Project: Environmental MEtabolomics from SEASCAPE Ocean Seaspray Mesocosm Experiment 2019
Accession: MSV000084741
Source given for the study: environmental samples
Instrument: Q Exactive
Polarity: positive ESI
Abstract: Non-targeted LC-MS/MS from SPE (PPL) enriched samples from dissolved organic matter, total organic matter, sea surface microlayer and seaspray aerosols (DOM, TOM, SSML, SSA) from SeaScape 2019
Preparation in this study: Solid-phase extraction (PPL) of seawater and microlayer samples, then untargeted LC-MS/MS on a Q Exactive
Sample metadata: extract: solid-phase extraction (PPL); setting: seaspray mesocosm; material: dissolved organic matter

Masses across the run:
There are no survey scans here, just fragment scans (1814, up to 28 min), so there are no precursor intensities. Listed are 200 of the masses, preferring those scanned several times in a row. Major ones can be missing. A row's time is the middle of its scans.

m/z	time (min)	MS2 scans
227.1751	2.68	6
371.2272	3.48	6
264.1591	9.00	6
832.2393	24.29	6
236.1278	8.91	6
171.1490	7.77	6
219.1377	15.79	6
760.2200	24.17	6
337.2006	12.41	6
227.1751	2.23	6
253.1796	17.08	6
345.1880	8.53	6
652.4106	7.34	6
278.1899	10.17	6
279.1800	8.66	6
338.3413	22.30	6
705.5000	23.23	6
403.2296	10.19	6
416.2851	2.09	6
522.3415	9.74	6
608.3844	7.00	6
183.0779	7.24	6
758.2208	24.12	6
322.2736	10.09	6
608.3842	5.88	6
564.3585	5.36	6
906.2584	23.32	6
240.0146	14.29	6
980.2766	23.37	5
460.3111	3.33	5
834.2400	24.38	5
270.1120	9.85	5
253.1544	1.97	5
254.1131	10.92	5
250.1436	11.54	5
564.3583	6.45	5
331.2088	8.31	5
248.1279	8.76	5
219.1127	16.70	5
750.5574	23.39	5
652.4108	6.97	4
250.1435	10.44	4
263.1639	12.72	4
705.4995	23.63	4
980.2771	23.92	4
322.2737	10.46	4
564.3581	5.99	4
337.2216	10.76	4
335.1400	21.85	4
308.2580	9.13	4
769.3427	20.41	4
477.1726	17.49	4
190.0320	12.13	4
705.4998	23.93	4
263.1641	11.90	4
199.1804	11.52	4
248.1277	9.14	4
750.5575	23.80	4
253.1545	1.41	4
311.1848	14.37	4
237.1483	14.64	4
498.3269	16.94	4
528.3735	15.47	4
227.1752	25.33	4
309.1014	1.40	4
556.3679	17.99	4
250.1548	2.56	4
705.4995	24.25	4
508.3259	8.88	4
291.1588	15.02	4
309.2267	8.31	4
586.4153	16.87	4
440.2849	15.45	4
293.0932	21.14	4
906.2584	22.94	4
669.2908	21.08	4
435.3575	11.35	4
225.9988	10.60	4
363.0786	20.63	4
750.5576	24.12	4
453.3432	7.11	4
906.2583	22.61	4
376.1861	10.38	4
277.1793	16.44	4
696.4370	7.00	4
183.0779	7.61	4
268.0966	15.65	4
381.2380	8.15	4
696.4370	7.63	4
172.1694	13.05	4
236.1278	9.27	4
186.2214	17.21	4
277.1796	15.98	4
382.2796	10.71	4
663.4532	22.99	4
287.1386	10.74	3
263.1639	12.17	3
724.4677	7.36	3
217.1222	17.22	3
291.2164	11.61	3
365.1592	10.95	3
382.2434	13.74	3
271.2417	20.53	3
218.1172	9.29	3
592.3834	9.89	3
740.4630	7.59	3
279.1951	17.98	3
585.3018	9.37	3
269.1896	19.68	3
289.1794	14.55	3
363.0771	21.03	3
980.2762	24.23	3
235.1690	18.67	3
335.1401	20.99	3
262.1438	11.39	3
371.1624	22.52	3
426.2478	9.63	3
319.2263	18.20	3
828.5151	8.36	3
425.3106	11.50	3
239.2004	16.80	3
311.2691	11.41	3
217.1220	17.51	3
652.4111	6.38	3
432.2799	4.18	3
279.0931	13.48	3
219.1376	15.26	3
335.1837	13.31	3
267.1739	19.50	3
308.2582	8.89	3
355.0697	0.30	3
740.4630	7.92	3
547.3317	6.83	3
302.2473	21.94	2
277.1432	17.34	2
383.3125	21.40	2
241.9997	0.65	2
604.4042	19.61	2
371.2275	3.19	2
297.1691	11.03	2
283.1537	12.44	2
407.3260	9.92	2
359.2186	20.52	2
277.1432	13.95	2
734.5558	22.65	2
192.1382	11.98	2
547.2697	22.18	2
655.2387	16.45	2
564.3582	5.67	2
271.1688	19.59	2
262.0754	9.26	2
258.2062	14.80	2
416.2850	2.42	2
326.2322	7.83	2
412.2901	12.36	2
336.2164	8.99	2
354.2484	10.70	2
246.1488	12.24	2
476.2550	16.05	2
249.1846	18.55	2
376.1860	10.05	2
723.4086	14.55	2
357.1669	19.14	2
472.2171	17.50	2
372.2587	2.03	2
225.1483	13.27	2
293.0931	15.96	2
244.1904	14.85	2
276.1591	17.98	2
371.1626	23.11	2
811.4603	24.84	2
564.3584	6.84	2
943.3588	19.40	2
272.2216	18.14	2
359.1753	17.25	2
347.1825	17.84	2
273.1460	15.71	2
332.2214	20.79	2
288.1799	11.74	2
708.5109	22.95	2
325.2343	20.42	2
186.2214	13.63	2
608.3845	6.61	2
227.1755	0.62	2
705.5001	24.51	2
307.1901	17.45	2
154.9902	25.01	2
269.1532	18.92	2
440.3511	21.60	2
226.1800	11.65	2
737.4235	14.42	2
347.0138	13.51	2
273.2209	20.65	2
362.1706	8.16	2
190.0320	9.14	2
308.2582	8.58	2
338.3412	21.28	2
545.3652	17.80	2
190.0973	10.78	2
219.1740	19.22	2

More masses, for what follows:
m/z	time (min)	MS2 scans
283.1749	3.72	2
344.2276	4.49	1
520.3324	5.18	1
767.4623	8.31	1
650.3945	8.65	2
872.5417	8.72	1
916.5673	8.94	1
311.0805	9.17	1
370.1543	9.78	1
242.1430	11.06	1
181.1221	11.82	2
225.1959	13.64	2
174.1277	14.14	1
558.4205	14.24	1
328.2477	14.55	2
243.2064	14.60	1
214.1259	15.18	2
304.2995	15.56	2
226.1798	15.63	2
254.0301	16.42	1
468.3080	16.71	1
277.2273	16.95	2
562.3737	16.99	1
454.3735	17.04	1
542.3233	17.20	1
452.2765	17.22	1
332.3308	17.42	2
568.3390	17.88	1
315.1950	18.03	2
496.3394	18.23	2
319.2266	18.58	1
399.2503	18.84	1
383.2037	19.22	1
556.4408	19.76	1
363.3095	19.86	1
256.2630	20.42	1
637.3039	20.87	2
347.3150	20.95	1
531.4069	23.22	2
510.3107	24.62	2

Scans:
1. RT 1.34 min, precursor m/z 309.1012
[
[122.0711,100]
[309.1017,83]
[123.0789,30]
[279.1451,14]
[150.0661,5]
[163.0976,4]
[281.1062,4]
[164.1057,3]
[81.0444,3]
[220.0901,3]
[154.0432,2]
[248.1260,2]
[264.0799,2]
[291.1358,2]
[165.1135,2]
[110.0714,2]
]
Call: Tentatively cycotiamine, CC(=C1CCOC(=O)S1)N(C=O)Cc1cnc(C)nc1N (C13H16N4O3S, [M+H]+).
Peak formulas, by exact mass: m/z 309.1017 precursor | m/z 163.0976 C8H11N4+ | m/z 150.0661 C7H8N3O+ | m/z 123.0789 C6H9N3+• | m/z 122.0711 C6H8N3+
Possible structures for C13H16N4O3S [M+H]+ (probability): cycotiamine, CC(=C1CCOC(=O)S1)N(C=O)Cc1cnc(C)nc1N 0.53 | something else 0.47

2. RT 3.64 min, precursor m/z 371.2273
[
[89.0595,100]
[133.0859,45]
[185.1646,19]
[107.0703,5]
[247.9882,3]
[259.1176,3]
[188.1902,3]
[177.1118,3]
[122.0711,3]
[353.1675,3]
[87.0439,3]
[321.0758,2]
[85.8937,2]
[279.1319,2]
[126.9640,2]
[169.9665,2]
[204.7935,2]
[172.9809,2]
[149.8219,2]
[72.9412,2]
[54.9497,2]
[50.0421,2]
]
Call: Likely Octaethylene glycol, OCCOCCOCCOCCOCCOCCOCCOCCO (C16H34O9, [M+H]+). This scan alone may not settle the call.
Peak formulas, by exact mass: m/z 133.0859 C6H13O3+ (*CCOCCOCCO) | m/z 107.0703 C4H11O3+ (*OCCOCCO) | m/z 89.0595 C4H9O2+ (*CCOCCO)
Possible structures for C16H34O9 [M+H]+ (probability): Octaethylene glycol, OCCOCCOCCOCCOCCOCCOCCOCCO 0.81 | something else 0.19

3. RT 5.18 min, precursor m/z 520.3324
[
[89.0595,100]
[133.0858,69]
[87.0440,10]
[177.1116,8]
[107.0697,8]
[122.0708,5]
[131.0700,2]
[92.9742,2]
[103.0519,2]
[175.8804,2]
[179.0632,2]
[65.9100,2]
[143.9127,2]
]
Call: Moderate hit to undecaethylene glycol, OCCOCCOCCOCCOCCOCCOCCOCCOCCOCCOCCO; C22H46O12 as [M+NH4]+. The formula is firmer than the structure. Belongs to Organic oxygen compounds / Organooxygen compounds.
Peak formulas, by exact mass: m/z 177.1116 C8H17O4+ | m/z 133.0858 C6H13O3+ | m/z 131.0700 C6H11O3+ | m/z 89.0595 C4H9O2+ | m/z 87.0440 C4H7O2+

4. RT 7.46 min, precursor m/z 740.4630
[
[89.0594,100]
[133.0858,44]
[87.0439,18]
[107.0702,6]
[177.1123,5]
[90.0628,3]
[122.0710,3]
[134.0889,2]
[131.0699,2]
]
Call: Likely HO-PEG16-OH, OCCOCCOCCOCCOCCOCCOCCOCCOCCOCCOCCOCCOCCOCCOCCOCCO (C32H66O17, [M+NH4]+). Likely class: Organooxygen compounds.
Peak formulas, by exact mass: m/z 177.1123 C8H17O4+ (*CCOCCOCCOCCO) | m/z 133.0858 C6H13O3+ (*CCOCCOCCO) | m/z 107.0702 C4H11O3+ (*OCCOCCO) | m/z 89.0594 C4H9O2+ (*CCOCCO) | m/z 87.0439 C4H7O2+
Possible structures for C32H66O17 [M+NH4]+ (probability): HO-PEG16-OH, OCCOCCOCCOCCOCCOCCOCCOCCOCCOCCOCCOCCOCCOCCOCCOCCO 0.84 | something else 0.16

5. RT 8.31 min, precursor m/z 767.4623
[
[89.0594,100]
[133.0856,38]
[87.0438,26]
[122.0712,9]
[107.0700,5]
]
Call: [M+H]+ of C34H70O18; a weak lead is HO-PEG17-OH, OCCOCCOCCOCCOCCOCCOCCOCCOCCOCCOCCOCCOCCOCCOCCOCCOCCO or something close to it.
Peak formulas, by exact mass: m/z 133.0856 C6H13O3+ | m/z 107.0700 C4H11O3+ | m/z 89.0594 C4H9O2+ | m/z 87.0438 C4H7O2+
Possible structures for C34H70O18 [M+H]+ (probability): HO-PEG17-OH, OCCOCCOCCOCCOCCOCCOCCOCCOCCOCCOCCOCCOCCOCCOCCOCCOCCO 0.16 | something else 0.84

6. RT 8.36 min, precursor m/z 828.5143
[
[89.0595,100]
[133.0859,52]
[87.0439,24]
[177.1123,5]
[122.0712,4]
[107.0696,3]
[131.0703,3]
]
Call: Tentatively OCCOCCOCCOCCOCCOCCOCCOCCOCCOCCOCCOCCOCCOCCOCCOCCOCCOCCO (C36H74O19, [M+NH4]+). Likely class: Organooxygen compounds.
Peak formulas, by exact mass: m/z 177.1123 C8H17O4+ | m/z 133.0859 C6H13O3+ | m/z 89.0595 C4H9O2+ | m/z 87.0439 C4H7O2+
Possible structures for C36H74O19 [M+NH4]+ (probability): OCCOCCOCCOCCOCCOCCOCCOCCOCCOCCOCCOCCOCCOCCOCCOCCOCCOCCO 0.70 | something else 0.30

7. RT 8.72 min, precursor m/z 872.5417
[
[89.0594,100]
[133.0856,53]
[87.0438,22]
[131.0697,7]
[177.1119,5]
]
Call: Likely OCCOCCOCCOCCOCCOCCOCCOCCOCCOCCOCCOCCOCCOCCOCCOCCOCCOCCOCCO (C38H78O20, [M+NH4]+). Likely class: Organooxygen compounds.
Peak formulas, by exact mass: m/z 177.1119 C8H17O4+ (*CCOCCOCCOCCO) | m/z 133.0856 C6H13O3+ (*CCOCCOCCO) | m/z 131.0697 C6H11O3+ | m/z 89.0594 C4H9O2+ (*CCOCCO) | m/z 87.0438 C4H7O2+
Possible structures for C38H78O20 [M+NH4]+ (probability): OCCOCCOCCOCCOCCOCCOCCOCCOCCOCCOCCOCCOCCOCCOCCOCCOCCOCCOCCO 0.73 | something else 0.27

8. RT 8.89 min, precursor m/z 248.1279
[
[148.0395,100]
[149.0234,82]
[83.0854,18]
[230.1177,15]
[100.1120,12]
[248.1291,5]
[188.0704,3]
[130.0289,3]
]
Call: Likely 2-(cyclohexylcarbamoyl)benzoic acid, O=C(O)c1ccccc1C(=O)NC1CCCCC1 (C14H17NO3, [M+H]+). Likely class: Benzene and substituted derivatives.
Peak formulas, by exact mass: m/z 248.1291 precursor | m/z 230.1177 C14H16NO2+ (H2O lost) | m/z 149.0234 C8H5O3+ (*C(=O)c1ccccc1C(=O)O) | m/z 148.0395 C8H6NO2+ | m/z 100.1120 C6H14N+ (*NC1CCCCC1) | m/z 83.0854 C6H11+ (*C1CCCCC1)
Possible structures for C14H17NO3 [M+H]+ (probability): 2-(cyclohexylcarbamoyl)benzoic acid, O=C(O)c1ccccc1C(=O)NC1CCCCC1 0.76 | something else 0.24

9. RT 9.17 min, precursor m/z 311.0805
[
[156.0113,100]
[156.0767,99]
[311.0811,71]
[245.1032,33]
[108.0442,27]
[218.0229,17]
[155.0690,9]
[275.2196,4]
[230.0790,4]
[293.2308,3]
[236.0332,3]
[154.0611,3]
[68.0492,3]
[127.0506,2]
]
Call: C12H14N4O4S, seen as [M+H]+. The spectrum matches Sulfadimethoxine, COc1cc(NS(=O)(=O)c2ccc(N)cc2)nc(OC)n1 (MSI level 2). Stereochemistry is not determined. (Benzenoids / Benzene and substituted derivatives).
Peak formulas, by exact mass: m/z 311.0811 precursor | m/z 245.1032 C12H13N4O2+ (H2O2S lost) | m/z 218.0229 C6H8N3O4S+ (*S(=O)(=O)Nc1cc(OC)nc(OC)n1) | m/z 156.0767 C6H10N3O2+ (*Nc1cc(OC)nc(OC)n1) | m/z 156.0113 C6H6NO2S+ (*S(=O)(=O)c1ccc(N)cc1) | m/z 154.0611 C6H8N3O2+ (*Nc1cc(OC)nc(OC)n1) | m/z 127.0506 C5H7N2O2+ | m/z 108.0442 C6H6NO+

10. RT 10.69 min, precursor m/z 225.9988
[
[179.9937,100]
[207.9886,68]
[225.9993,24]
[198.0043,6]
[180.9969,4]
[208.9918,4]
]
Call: Likely 2-(1,3-benzothiazol-2-ylsulfanyl)acetic acid, O=C(O)CSc1nc2ccccc2s1 (C9H7NO2S2, [M+H]+). Likely class: Benzothiazoles.
Peak formulas, by exact mass: m/z 225.9993 precursor | m/z 207.9886 C9H6NOS2+ (H2O lost) | m/z 198.0043 C8H8NOS2+ (CO lost) | m/z 179.9937 C8H6NS2+ (CH2O2 lost)
Possible structures for C9H7NO2S2 [M+H]+ (probability): 2-(1,3-benzothiazol-2-ylsulfanyl)acetic acid, O=C(O)CSc1nc2ccccc2s1 0.79 | something else 0.21

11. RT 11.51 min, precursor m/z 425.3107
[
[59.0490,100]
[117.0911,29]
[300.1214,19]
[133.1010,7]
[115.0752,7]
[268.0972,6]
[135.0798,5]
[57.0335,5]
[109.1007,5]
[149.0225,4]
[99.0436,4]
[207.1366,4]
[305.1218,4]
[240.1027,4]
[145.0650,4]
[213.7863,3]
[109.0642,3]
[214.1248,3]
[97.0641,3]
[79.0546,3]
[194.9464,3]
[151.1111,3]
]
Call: Likely PPG (7), CC(O)COC(C)COC(C)COC(C)COC(C)COC(C)COC(C)CO (C21H44O8, [M+H]+). Likely class: Organooxygen compounds.
Peak formulas, by exact mass: m/z 135.0798 C9H11O+ | m/z 133.1010 C10H13+ | m/z 117.0911 C6H13O2+ | m/z 115.0752 C6H11O2+ | m/z 109.1007 C8H13+ | m/z 59.0490 C3H7O+ | m/z 57.0335 C3H5O+
Possible structures for C21H44O8 [M+H]+ (probability): PPG (7), CC(O)COC(C)COC(C)COC(C)COC(C)COC(C)COC(C)CO 0.83 | something else 0.17

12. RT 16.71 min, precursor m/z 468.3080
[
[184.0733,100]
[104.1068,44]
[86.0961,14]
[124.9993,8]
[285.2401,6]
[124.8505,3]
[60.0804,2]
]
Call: lysophosphatidylcholine; LPC 14:0; C22H46NO7P; [M+H]+. Branching and the place of the chain on the backbone are not determined.
Peak formulas, by exact mass: m/z 184.0733 C5H15NO4P+ | m/z 124.9993 C2H6O4P+ | m/z 104.1068 C5H14NO+ | m/z 86.0961 C5H12N+

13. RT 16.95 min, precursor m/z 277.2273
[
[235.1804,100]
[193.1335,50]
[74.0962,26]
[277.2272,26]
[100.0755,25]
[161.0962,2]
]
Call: Tentatively 3-[2,6-di(propan-2-yl)phenyl]-1,1-diethylurea, CCN(CC)C(=O)Nc1c(C(C)C)cccc1C(C)C (C17H28N2O, [M+H]+). Likely class: Benzene and substituted derivatives.
Peak formulas, by exact mass: m/z 277.2272 precursor | m/z 235.1804 C14H23N2O+ (C3H6 lost) | m/z 193.1335 C11H17N2O+ (C6H12 lost) | m/z 100.0755 C5H10NO+ | m/z 74.0962 C4H12N+
Possible structures for C17H28N2O [M+H]+ (probability): 3-[2,6-di(propan-2-yl)phenyl]-1,1-diethylurea, CCN(CC)C(=O)Nc1c(C(C)C)cccc1C(C)C 0.66 | something else 0.34

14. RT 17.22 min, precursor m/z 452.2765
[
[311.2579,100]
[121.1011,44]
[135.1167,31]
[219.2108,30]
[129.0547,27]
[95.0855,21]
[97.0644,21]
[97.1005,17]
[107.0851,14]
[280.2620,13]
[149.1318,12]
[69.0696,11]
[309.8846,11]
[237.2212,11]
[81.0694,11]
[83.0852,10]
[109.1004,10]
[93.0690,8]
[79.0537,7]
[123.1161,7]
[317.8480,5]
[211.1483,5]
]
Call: Fragments are those of a lysophosphatidylethanolamine. Mass fits LPE 16:1, C21H42NO7P, as [M+H]+. The chain is known only by its carbons and double bonds.
Peak formulas, by exact mass: m/z 311.2579 C19H35O3+ | m/z 280.2620 C18H34NO+ | m/z 237.2212 C16H29O+ | m/z 219.2108 C16H27+ | m/z 211.1483 C16H19+ | m/z 149.1318 C11H17+ | m/z 135.1167 C10H15+ | m/z 129.0547 C6H9O3+ | m/z 123.1161 C9H15+ | m/z 121.1011 C9H13+ | m/z 109.1004 C8H13+ | m/z 107.0851 C8H11+ | m/z 97.1005 C7H13+ | m/z 97.0644 C6H9O+ | m/z 95.0855 C7H11+ | m/z 93.0690 C7H9+ | m/z 83.0852 C6H11+ | m/z 81.0694 C6H9+ | m/z 79.0537 C6H7+ | m/z 69.0696 C5H9+

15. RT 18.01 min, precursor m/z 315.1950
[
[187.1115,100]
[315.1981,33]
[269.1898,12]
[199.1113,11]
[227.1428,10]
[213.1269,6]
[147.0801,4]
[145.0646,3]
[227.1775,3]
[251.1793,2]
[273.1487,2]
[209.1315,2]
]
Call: [M+H]+, C20H26O3, CC(C)c1ccc2c(c1)C(=O)CC1C(C)(C(=O)O)CCCC21C, 1,4a-dimethyl-9-oxo-7-propan-2-yl-3,4,10,10a-tetrahydro-2H-phenanthrene-1-carboxylic acid [level 2]. (Lipids and lipid-like molecules / Prenol lipids).
Peak formulas, by exact mass: m/z 315.1981 precursor | m/z 273.1487 C17H21O3+ (C3H6 lost) | m/z 269.1898 C19H25O+ (CH2O2 lost) | m/z 251.1793 C19H23+ (CH2O2 + H2O lost) | m/z 227.1428 C16H19O+ (C4H8O2 lost) | m/z 213.1269 C15H17O+ | m/z 209.1315 C16H17+ | m/z 199.1113 C14H15O+ | m/z 187.1115 C13H15O+ | m/z 147.0801 C10H11O+ | m/z 145.0646 C10H9O+

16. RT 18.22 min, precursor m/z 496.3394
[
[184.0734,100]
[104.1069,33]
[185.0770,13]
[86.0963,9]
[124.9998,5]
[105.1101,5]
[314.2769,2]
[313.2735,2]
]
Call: Fragments are those of a lysophosphatidylcholine. Mass fits LPC 16:0, C24H50NO7P, as [M+H]+.
Peak formulas, by exact mass: m/z 184.0734 C5H15NO4P+ | m/z 124.9998 C2H6O4P+ | m/z 104.1069 C5H14NO+ | m/z 86.0963 C5H12N+

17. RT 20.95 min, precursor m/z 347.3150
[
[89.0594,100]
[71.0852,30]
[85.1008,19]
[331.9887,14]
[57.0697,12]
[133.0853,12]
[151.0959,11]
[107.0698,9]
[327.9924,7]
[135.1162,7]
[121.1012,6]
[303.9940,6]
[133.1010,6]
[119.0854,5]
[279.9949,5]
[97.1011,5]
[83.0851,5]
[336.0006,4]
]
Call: [M+H]+ of C20H42O4; a weak lead is 2-[2-(2-tetradecoxyethoxy)ethoxy]ethanol, CCCCCCCCCCCCCCOCCOCCOCCO or something close to it. Likely class: Organooxygen compounds.
Peak formulas, by exact mass: m/z 151.0959 C6H15O4+ | m/z 135.1162 C10H15+ | m/z 133.1010 C10H13+ | m/z 121.1012 C9H13+ | m/z 119.0854 C9H11+ | m/z 107.0698 C4H11O3+ | m/z 97.1011 C7H13+ | m/z 85.1008 C6H13+ | m/z 83.0851 C6H11+ | m/z 71.0852 C5H11+ | m/z 57.0697 C4H9+
Possible structures for C20H42O4 [M+H]+ (probability): 2-[2-(2-tetradecoxyethoxy)ethoxy]ethanol, CCCCCCCCCCCCCCOCCOCCOCCO 0.43 | something else 0.57

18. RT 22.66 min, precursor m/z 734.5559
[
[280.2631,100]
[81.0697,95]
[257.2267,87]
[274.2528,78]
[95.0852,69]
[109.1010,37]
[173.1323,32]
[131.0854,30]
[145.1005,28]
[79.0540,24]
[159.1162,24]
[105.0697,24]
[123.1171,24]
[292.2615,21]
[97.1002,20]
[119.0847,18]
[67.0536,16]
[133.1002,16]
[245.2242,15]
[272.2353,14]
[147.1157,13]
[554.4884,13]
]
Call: Likely the lipid HexCer 37:4;O3 (C43H77NO9, [M+H-H2O]+).
Peak formulas, by exact mass: m/z 280.2631 C18H34NO+ | m/z 274.2528 C19H32N+ | m/z 257.2267 C19H29+ | m/z 173.1323 C13H17+ | m/z 159.1162 C12H15+ | m/z 147.1157 C11H15+ | m/z 145.1005 C11H13+ | m/z 133.1002 C10H13+ | m/z 131.0854 C10H11+ | m/z 123.1171 C9H15+ | m/z 119.0847 C9H11+ | m/z 109.1010 C8H13+ | m/z 105.0697 C8H9+ | m/z 97.1002 C7H13+ | m/z 95.0852 C7H11+ | m/z 81.0697 C6H9+ | m/z 79.0540 C6H7+ | m/z 67.0536 C5H7+

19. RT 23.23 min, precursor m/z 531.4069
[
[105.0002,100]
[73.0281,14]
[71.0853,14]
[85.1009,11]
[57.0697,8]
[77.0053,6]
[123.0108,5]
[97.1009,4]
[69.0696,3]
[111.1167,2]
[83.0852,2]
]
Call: Likely CCCCCCCCCCCCOC(=O)CCSCCC(=O)OCCCCCCC(O)CCCCC or a close isomer (C30H58O5S, [M+H]+). Likely class: Carboxylic acids and derivatives.
Peak formulas, by exact mass: m/z 123.0108 C3H7O3S+ | m/z 105.0002 C3H5O2S+ | m/z 97.1009 C7H13+ | m/z 85.1009 C6H13+ | m/z 77.0053 C2H5OS+ | m/z 73.0281 C3H5O2+ | m/z 71.0853 C5H11+ | m/z 57.0697 C4H9+

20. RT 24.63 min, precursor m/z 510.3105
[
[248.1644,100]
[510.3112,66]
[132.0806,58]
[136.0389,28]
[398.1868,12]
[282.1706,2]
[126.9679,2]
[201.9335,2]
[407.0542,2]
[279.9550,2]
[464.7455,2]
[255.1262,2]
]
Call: Likely Cyasorb, CCCCCCCCOc1ccc(-c2nc(-c3ccc(C)cc3C)nc(-c3ccc(C)cc3C)n2)c(O)c1 (C33H39N3O2, [M+H]+). Likely class: Phenol ethers.
Peak formulas, by exact mass: m/z 510.3112 precursor | m/z 398.1868 C25H24N3O2+ | m/z 248.1644 C15H22NO2+ | m/z 136.0389 C7H6NO2+ | m/z 132.0806 C9H10N+
Possible structures for C33H39N3O2 [M+H]+ (probability): Cyasorb, CCCCCCCCOc1ccc(-c2nc(-c3ccc(C)cc3C)nc(-c3ccc(C)cc3C)n2)c(O)c1 0.82 | CCCCC(CC)COc1ccc(-c2nc(-c3ccc(C)cc3C)nc(-c3ccc(C)cc3C)n2)c(O)c1 0.03 | something else 0.15

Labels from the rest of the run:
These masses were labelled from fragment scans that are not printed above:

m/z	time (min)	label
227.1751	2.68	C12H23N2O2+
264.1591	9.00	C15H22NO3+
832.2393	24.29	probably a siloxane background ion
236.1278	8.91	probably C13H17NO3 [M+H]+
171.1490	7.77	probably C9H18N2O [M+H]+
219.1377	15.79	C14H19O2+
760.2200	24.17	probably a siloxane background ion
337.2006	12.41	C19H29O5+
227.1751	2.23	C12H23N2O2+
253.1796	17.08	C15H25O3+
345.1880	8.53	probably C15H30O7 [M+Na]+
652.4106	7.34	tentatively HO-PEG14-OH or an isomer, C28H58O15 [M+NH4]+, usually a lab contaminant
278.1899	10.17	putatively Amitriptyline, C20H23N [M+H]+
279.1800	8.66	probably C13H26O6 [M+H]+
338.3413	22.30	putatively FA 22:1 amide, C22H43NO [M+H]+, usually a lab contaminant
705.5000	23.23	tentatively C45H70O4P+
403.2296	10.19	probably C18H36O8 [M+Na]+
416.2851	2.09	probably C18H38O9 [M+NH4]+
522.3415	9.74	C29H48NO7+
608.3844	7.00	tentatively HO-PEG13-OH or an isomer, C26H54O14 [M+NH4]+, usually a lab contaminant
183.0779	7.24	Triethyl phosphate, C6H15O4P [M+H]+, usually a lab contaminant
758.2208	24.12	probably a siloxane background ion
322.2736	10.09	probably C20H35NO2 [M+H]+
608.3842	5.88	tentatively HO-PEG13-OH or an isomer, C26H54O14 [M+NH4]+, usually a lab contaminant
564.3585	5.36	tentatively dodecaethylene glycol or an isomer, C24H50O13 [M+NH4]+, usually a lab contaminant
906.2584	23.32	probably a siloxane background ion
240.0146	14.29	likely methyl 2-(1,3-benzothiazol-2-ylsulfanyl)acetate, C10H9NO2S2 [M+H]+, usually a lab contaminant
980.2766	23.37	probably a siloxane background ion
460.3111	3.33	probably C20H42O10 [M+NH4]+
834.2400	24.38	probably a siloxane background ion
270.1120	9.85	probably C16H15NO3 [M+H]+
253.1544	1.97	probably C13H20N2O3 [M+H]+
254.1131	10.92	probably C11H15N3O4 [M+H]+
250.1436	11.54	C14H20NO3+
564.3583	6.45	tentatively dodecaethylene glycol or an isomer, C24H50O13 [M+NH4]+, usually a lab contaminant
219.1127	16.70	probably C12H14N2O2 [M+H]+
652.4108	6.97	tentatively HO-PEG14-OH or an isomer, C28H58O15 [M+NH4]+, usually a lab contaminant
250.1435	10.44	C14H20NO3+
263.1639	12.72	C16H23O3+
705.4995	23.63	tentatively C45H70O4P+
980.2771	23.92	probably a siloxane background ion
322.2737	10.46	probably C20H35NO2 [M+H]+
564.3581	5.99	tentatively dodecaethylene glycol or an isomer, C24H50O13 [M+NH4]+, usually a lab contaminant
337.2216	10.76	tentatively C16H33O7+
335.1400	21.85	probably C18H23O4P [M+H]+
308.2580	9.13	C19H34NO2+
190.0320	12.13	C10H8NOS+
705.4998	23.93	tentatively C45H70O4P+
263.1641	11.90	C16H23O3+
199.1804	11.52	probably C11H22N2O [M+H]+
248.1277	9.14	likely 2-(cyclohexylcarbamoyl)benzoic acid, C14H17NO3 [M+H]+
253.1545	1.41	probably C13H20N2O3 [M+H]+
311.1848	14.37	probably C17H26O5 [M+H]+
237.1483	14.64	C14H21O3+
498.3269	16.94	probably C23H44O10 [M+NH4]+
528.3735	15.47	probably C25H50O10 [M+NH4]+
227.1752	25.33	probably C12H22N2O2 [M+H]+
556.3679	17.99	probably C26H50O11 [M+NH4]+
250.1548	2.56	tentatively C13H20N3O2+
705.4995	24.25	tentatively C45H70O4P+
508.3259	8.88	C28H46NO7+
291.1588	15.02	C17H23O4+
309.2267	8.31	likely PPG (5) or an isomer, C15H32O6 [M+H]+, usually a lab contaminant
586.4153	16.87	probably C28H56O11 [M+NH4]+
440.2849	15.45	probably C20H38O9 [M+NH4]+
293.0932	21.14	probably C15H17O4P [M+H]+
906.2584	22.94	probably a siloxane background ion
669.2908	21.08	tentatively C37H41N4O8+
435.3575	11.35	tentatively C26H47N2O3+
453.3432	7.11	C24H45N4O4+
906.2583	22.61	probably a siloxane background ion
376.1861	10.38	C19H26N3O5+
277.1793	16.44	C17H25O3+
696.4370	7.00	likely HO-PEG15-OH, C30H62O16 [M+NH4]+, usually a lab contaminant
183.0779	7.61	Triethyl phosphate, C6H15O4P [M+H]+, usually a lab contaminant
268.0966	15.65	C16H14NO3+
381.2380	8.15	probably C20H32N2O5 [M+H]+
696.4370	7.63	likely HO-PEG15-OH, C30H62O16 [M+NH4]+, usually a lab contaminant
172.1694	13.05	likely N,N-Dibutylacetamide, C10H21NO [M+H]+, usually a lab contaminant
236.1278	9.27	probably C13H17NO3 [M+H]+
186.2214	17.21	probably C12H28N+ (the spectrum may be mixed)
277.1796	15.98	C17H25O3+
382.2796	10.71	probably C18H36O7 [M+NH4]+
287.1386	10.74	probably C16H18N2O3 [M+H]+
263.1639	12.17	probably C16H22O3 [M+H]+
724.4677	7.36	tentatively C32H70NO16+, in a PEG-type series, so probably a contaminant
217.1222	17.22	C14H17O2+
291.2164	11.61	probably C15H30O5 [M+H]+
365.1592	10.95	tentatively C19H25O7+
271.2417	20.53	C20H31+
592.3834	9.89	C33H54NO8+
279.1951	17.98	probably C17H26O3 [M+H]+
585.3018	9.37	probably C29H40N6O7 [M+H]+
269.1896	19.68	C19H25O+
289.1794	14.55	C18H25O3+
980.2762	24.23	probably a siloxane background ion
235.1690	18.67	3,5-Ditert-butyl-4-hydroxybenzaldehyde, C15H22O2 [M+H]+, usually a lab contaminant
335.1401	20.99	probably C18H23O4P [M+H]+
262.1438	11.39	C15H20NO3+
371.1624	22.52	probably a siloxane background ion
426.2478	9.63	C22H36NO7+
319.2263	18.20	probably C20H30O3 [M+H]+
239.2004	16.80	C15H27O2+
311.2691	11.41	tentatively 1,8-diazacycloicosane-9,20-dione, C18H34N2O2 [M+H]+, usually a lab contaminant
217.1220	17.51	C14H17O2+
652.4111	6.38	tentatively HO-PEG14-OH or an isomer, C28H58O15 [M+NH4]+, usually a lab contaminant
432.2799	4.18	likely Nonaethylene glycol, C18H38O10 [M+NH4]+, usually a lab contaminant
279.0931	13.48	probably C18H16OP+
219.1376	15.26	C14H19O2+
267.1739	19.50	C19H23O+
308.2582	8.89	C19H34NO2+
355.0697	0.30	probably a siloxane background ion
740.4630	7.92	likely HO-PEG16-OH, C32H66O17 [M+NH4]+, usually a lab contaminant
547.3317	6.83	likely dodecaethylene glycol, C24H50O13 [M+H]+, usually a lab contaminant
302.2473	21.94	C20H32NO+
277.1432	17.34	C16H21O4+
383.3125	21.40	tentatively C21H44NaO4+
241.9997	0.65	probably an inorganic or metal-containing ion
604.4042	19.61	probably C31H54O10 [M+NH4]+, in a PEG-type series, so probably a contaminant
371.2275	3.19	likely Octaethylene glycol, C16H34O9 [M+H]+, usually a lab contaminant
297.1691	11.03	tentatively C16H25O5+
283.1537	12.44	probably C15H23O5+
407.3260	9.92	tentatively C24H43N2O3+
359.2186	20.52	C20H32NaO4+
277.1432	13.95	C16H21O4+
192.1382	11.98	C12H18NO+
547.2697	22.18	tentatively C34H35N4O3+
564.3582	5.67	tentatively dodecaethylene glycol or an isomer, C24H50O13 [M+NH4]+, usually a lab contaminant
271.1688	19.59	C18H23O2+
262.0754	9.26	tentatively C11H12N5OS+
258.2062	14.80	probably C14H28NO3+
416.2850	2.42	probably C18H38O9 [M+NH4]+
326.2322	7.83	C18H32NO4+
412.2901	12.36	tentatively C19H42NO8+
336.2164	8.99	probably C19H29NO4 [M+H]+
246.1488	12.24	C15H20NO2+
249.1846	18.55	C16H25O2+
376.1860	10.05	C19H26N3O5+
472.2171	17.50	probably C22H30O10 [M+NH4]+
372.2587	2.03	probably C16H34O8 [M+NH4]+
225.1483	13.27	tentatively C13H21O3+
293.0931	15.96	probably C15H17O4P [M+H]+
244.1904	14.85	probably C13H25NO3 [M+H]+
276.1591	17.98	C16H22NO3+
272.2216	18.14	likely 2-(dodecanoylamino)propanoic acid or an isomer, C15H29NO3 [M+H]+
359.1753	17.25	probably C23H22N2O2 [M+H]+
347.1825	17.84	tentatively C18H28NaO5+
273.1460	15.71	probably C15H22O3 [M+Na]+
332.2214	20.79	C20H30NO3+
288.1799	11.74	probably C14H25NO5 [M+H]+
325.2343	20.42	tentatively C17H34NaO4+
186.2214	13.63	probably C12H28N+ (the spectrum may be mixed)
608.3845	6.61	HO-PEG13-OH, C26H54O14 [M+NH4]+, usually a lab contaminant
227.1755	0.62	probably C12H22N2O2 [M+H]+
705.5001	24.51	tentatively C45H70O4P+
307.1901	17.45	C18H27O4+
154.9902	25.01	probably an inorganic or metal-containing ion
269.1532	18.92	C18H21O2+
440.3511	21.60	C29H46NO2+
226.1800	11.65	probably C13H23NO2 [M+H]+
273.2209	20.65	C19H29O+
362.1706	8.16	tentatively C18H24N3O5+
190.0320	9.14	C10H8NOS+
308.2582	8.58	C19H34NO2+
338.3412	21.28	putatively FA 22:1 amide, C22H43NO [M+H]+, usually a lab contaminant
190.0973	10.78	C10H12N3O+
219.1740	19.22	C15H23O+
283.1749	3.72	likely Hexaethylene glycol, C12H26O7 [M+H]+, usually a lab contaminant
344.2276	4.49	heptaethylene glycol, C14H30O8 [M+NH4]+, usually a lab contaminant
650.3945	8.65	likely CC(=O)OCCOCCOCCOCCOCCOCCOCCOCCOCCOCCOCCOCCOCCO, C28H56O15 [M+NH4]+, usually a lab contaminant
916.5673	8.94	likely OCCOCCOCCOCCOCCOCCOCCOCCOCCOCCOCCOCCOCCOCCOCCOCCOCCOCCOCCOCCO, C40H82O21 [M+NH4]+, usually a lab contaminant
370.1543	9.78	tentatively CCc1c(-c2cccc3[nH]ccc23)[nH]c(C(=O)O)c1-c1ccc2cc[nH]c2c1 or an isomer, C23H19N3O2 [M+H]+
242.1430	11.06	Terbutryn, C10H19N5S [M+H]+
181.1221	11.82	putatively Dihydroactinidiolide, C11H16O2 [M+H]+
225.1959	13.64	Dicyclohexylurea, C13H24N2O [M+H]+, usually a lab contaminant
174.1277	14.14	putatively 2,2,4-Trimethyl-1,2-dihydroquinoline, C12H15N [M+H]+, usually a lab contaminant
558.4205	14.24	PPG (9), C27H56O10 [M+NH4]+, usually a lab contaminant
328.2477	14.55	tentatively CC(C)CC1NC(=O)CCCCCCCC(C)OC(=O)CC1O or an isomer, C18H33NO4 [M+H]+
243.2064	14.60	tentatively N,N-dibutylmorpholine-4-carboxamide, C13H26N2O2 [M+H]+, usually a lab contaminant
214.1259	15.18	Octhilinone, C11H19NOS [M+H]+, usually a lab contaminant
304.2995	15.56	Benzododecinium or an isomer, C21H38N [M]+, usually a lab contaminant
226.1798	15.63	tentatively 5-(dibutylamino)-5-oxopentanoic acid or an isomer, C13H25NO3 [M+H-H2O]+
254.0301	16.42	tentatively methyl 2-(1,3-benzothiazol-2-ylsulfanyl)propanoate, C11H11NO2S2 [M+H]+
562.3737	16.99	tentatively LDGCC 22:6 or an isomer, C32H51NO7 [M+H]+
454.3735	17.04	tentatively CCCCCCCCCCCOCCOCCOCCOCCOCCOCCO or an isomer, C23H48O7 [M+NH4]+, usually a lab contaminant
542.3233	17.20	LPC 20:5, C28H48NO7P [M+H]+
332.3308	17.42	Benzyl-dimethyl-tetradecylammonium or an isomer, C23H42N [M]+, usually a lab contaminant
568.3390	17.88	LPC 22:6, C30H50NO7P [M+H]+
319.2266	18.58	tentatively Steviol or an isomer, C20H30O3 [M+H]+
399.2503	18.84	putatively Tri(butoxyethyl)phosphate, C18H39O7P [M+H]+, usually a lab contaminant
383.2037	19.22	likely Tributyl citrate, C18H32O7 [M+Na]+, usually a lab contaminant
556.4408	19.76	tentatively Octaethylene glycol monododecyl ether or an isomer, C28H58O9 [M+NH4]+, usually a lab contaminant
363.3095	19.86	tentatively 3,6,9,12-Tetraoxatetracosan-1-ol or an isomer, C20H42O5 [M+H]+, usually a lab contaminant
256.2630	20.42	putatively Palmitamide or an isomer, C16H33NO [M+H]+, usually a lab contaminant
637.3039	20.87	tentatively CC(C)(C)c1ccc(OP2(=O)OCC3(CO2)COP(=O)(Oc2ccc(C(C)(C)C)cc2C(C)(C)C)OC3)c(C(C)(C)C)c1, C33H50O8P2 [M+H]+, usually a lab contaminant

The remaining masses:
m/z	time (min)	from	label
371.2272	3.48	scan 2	likely Octaethylene glycol, C16H34O9 [M+H]+, usually a lab contaminant
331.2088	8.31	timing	probably [M+Na]+ of the molecule that gives 309.2267 (likely PPG (5) or an isomer), usually a lab contaminant
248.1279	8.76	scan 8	likely 2-(cyclohexylcarbamoyl)benzoic acid, C14H17NO3 [M+H]+
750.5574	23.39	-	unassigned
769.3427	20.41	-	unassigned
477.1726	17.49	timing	probably [M+Na]+ of the molecule that gives 472.2171 (C22H30O10)
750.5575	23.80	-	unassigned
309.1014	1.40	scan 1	tentatively cycotiamine, C13H16N4O3S [M+H]+
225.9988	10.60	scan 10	likely 2-(1,3-benzothiazol-2-ylsulfanyl)acetic acid, C9H7NO2S2 [M+H]+, usually a lab contaminant
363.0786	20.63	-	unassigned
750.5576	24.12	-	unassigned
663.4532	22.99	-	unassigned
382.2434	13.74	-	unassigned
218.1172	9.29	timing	probably [M+H-H2O]+ of the molecule that gives 236.1278 (C13H17NO3)
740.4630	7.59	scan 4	likely HO-PEG16-OH, C32H66O17 [M+NH4]+, usually a lab contaminant
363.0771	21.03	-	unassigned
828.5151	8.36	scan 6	tentatively OCCOCCOCCOCCOCCOCCOCCOCCOCCOCCOCCOCCOCCOCCOCCOCCOCCOCCO, C36H74O19 [M+NH4]+, usually a lab contaminant
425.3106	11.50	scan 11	likely PPG (7), C21H44O8 [M+H]+, usually a lab contaminant
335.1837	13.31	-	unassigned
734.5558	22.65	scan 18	likely HexCer 37:4;O3, C43H77NO9 [M+H-H2O]+
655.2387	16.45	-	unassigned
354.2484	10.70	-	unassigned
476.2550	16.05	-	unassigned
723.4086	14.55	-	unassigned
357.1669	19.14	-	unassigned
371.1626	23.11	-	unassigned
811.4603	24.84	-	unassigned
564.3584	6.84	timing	probably [M+NH4]+ of the molecule that gives 547.3317 (likely dodecaethylene glycol), usually a lab contaminant
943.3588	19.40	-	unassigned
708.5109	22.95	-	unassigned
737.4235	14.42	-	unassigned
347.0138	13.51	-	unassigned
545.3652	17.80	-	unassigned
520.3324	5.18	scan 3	tentatively undecaethylene glycol or an isomer, C22H46O12 [M+NH4]+, usually a lab contaminant
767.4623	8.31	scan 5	tentatively HO-PEG17-OH or an isomer, C34H70O18 [M+H]+, usually a lab contaminant
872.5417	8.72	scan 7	likely OCCOCCOCCOCCOCCOCCOCCOCCOCCOCCOCCOCCOCCOCCOCCOCCOCCOCCOCCO, C38H78O20 [M+NH4]+, usually a lab contaminant
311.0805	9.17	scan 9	putatively Sulfadimethoxine, C12H14N4O4S [M+H]+, often an added standard
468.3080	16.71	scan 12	LPC 14:0, C22H46NO7P [M+H]+
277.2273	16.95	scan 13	tentatively 3-[2,6-di(propan-2-yl)phenyl]-1,1-diethylurea, C17H28N2O [M+H]+
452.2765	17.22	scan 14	LPE 16:1, C21H42NO7P [M+H]+
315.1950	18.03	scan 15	putatively 1,4a-dimethyl-9-oxo-7-propan-2-yl-3,4,10,10a-tetrahydro-2H-phenanthrene-1-carboxylic acid, C20H26O3 [M+H]+
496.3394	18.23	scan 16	LPC 16:0, C24H50NO7P [M+H]+
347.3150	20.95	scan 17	tentatively 2-[2-(2-tetradecoxyethoxy)ethoxy]ethanol or an isomer, C20H42O4 [M+H]+, usually a lab contaminant
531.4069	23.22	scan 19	likely CCCCCCCCCCCCOC(=O)CCSCCC(=O)OCCCCCCC(O)CCCCC or an isomer, C30H58O5S [M+H]+, usually a lab contaminant
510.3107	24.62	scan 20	likely Cyasorb, C33H39N3O2 [M+H]+, usually a lab contaminant

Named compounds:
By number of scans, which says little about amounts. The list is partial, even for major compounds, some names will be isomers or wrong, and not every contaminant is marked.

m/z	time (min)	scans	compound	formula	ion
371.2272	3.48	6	likely Octaethylene glycol, usually a lab contaminant	C16H34O9	[M+H]+
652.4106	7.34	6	tentatively HO-PEG14-OH or an isomer, usually a lab contaminant	C28H58O15	[M+NH4]+
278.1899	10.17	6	putatively Amitriptyline	C20H23N	[M+H]+
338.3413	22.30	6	putatively FA 22:1 amide, usually a lab contaminant	C22H43NO	[M+H]+
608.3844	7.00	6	tentatively HO-PEG13-OH or an isomer, usually a lab contaminant	C26H54O14	[M+NH4]+
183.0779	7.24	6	Triethyl phosphate, usually a lab contaminant	C6H15O4P	[M+H]+
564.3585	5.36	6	tentatively dodecaethylene glycol or an isomer, usually a lab contaminant	C24H50O13	[M+NH4]+
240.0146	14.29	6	likely methyl 2-(1,3-benzothiazol-2-ylsulfanyl)acetate, usually a lab contaminant	C10H9NO2S2	[M+H]+
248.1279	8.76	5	likely 2-(cyclohexylcarbamoyl)benzoic acid	C14H17NO3	[M+H]+
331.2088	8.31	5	likely PPG (5) or an isomer, usually a lab contaminant	C15H32O6	probably [M+Na]+
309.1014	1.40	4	tentatively cycotiamine	C13H16N4O3S	[M+H]+
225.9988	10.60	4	likely 2-(1,3-benzothiazol-2-ylsulfanyl)acetic acid, usually a lab contaminant	C9H7NO2S2	[M+H]+
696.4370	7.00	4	likely HO-PEG15-OH, usually a lab contaminant	C30H62O16	[M+NH4]+
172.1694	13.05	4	likely N,N-Dibutylacetamide, usually a lab contaminant	C10H21NO	[M+H]+
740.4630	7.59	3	likely HO-PEG16-OH, usually a lab contaminant	C32H66O17	[M+NH4]+
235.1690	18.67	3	3,5-Ditert-butyl-4-hydroxybenzaldehyde, usually a lab contaminant	C15H22O2	[M+H]+
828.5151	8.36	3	tentatively OCCOCCOCCOCCOCCOCCOCCOCCOCCOCCOCCOCCOCCOCCOCCOCCOCCOCCO, usually a lab contaminant	C36H74O19	[M+NH4]+
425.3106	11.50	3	likely PPG (7), usually a lab contaminant	C21H44O8	[M+H]+
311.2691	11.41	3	tentatively 1,8-diazacycloicosane-9,20-dione, usually a lab contaminant	C18H34N2O2	[M+H]+
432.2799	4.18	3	likely Nonaethylene glycol, usually a lab contaminant	C18H38O10	[M+NH4]+
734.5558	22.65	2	likely HexCer 37:4;O3	C43H77NO9	[M+H-H2O]+
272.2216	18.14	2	likely 2-(dodecanoylamino)propanoic acid or an isomer	C15H29NO3	[M+H]+
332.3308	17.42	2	Benzyl-dimethyl-tetradecylammonium or an isomer, usually a lab contaminant	C23H42N	[M]+
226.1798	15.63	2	tentatively 5-(dibutylamino)-5-oxopentanoic acid or an isomer	C13H25NO3	[M+H-H2O]+
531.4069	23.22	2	likely CCCCCCCCCCCCOC(=O)CCSCCC(=O)OCCCCCCC(O)CCCCC or an isomer, usually a lab contaminant	C30H58O5S	[M+H]+
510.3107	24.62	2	likely Cyasorb, usually a lab contaminant	C33H39N3O2	[M+H]+
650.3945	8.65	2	likely CC(=O)OCCOCCOCCOCCOCCOCCOCCOCCOCCOCCOCCOCCOCCO, usually a lab contaminant	C28H56O15	[M+NH4]+
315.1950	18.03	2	putatively 1,4a-dimethyl-9-oxo-7-propan-2-yl-3,4,10,10a-tetrahydro-2H-phenanthrene-1-carboxylic acid	C20H26O3	[M+H]+
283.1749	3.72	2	likely Hexaethylene glycol, usually a lab contaminant	C12H26O7	[M+H]+
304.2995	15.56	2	Benzododecinium or an isomer, usually a lab contaminant	C21H38N	[M]+
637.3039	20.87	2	tentatively CC(C)(C)c1ccc(OP2(=O)OCC3(CO2)COP(=O)(Oc2ccc(C(C)(C)C)cc2C(C)(C)C)OC3)c(C(C)(C)C)c1, usually a lab contaminant	C33H50O8P2	[M+H]+
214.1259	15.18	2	Octhilinone, usually a lab contaminant	C11H19NOS	[M+H]+
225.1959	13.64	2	Dicyclohexylurea, usually a lab contaminant	C13H24N2O	[M+H]+
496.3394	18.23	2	LPC 16:0	C24H50NO7P	[M+H]+
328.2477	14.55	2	tentatively CC(C)CC1NC(=O)CCCCCCCC(C)OC(=O)CC1O or an isomer	C18H33NO4	[M+H]+
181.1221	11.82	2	putatively Dihydroactinidiolide	C11H16O2	[M+H]+
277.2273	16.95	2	tentatively 3-[2,6-di(propan-2-yl)phenyl]-1,1-diethylurea	C17H28N2O	[M+H]+
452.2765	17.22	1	LPE 16:1	C21H42NO7P	[M+H]+
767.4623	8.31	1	tentatively HO-PEG17-OH or an isomer, usually a lab contaminant	C34H70O18	[M+H]+
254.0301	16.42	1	tentatively methyl 2-(1,3-benzothiazol-2-ylsulfanyl)propanoate	C11H11NO2S2	[M+H]+
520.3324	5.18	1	tentatively undecaethylene glycol or an isomer, usually a lab contaminant	C22H46O12	[M+NH4]+
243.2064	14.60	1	tentatively N,N-dibutylmorpholine-4-carboxamide, usually a lab contaminant	C13H26N2O2	[M+H]+
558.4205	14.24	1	PPG (9), usually a lab contaminant	C27H56O10	[M+NH4]+
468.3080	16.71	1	LPC 14:0	C22H46NO7P	[M+H]+
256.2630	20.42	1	putatively Palmitamide or an isomer, usually a lab contaminant	C16H33NO	[M+H]+
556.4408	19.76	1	tentatively Octaethylene glycol monododecyl ether or an isomer, usually a lab contaminant	C28H58O9	[M+NH4]+
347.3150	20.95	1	tentatively 2-[2-(2-tetradecoxyethoxy)ethoxy]ethanol or an isomer, usually a lab contaminant	C20H42O4	[M+H]+
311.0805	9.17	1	putatively Sulfadimethoxine, often an added standard	C12H14N4O4S	[M+H]+
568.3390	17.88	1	LPC 22:6	C30H50NO7P	[M+H]+
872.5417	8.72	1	likely OCCOCCOCCOCCOCCOCCOCCOCCOCCOCCOCCOCCOCCOCCOCCOCCOCCOCCOCCO, usually a lab contaminant	C38H78O20	[M+NH4]+
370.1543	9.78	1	tentatively CCc1c(-c2cccc3[nH]ccc23)[nH]c(C(=O)O)c1-c1ccc2cc[nH]c2c1 or an isomer	C23H19N3O2	[M+H]+
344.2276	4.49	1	heptaethylene glycol, usually a lab contaminant	C14H30O8	[M+NH4]+
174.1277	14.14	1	putatively 2,2,4-Trimethyl-1,2-dihydroquinoline, usually a lab contaminant	C12H15N	[M+H]+
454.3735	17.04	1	tentatively CCCCCCCCCCCOCCOCCOCCOCCOCCOCCO or an isomer, usually a lab contaminant	C23H48O7	[M+NH4]+
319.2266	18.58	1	tentatively Steviol or an isomer	C20H30O3	[M+H]+
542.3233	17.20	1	LPC 20:5	C28H48NO7P	[M+H]+
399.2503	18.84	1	putatively Tri(butoxyethyl)phosphate, usually a lab contaminant	C18H39O7P	[M+H]+
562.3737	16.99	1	tentatively LDGCC 22:6 or an isomer	C32H51NO7	[M+H]+
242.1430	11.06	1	Terbutryn	C10H19N5S	[M+H]+
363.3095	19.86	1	tentatively 3,6,9,12-Tetraoxatetracosan-1-ol or an isomer, usually a lab contaminant	C20H42O5	[M+H]+
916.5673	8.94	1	likely OCCOCCOCCOCCOCCOCCOCCOCCOCCOCCOCCOCCOCCOCCOCCOCCOCCOCCOCCOCCO, usually a lab contaminant	C40H82O21	[M+NH4]+
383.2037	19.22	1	likely Tributyl citrate, usually a lab contaminant	C18H32O7	[M+Na]+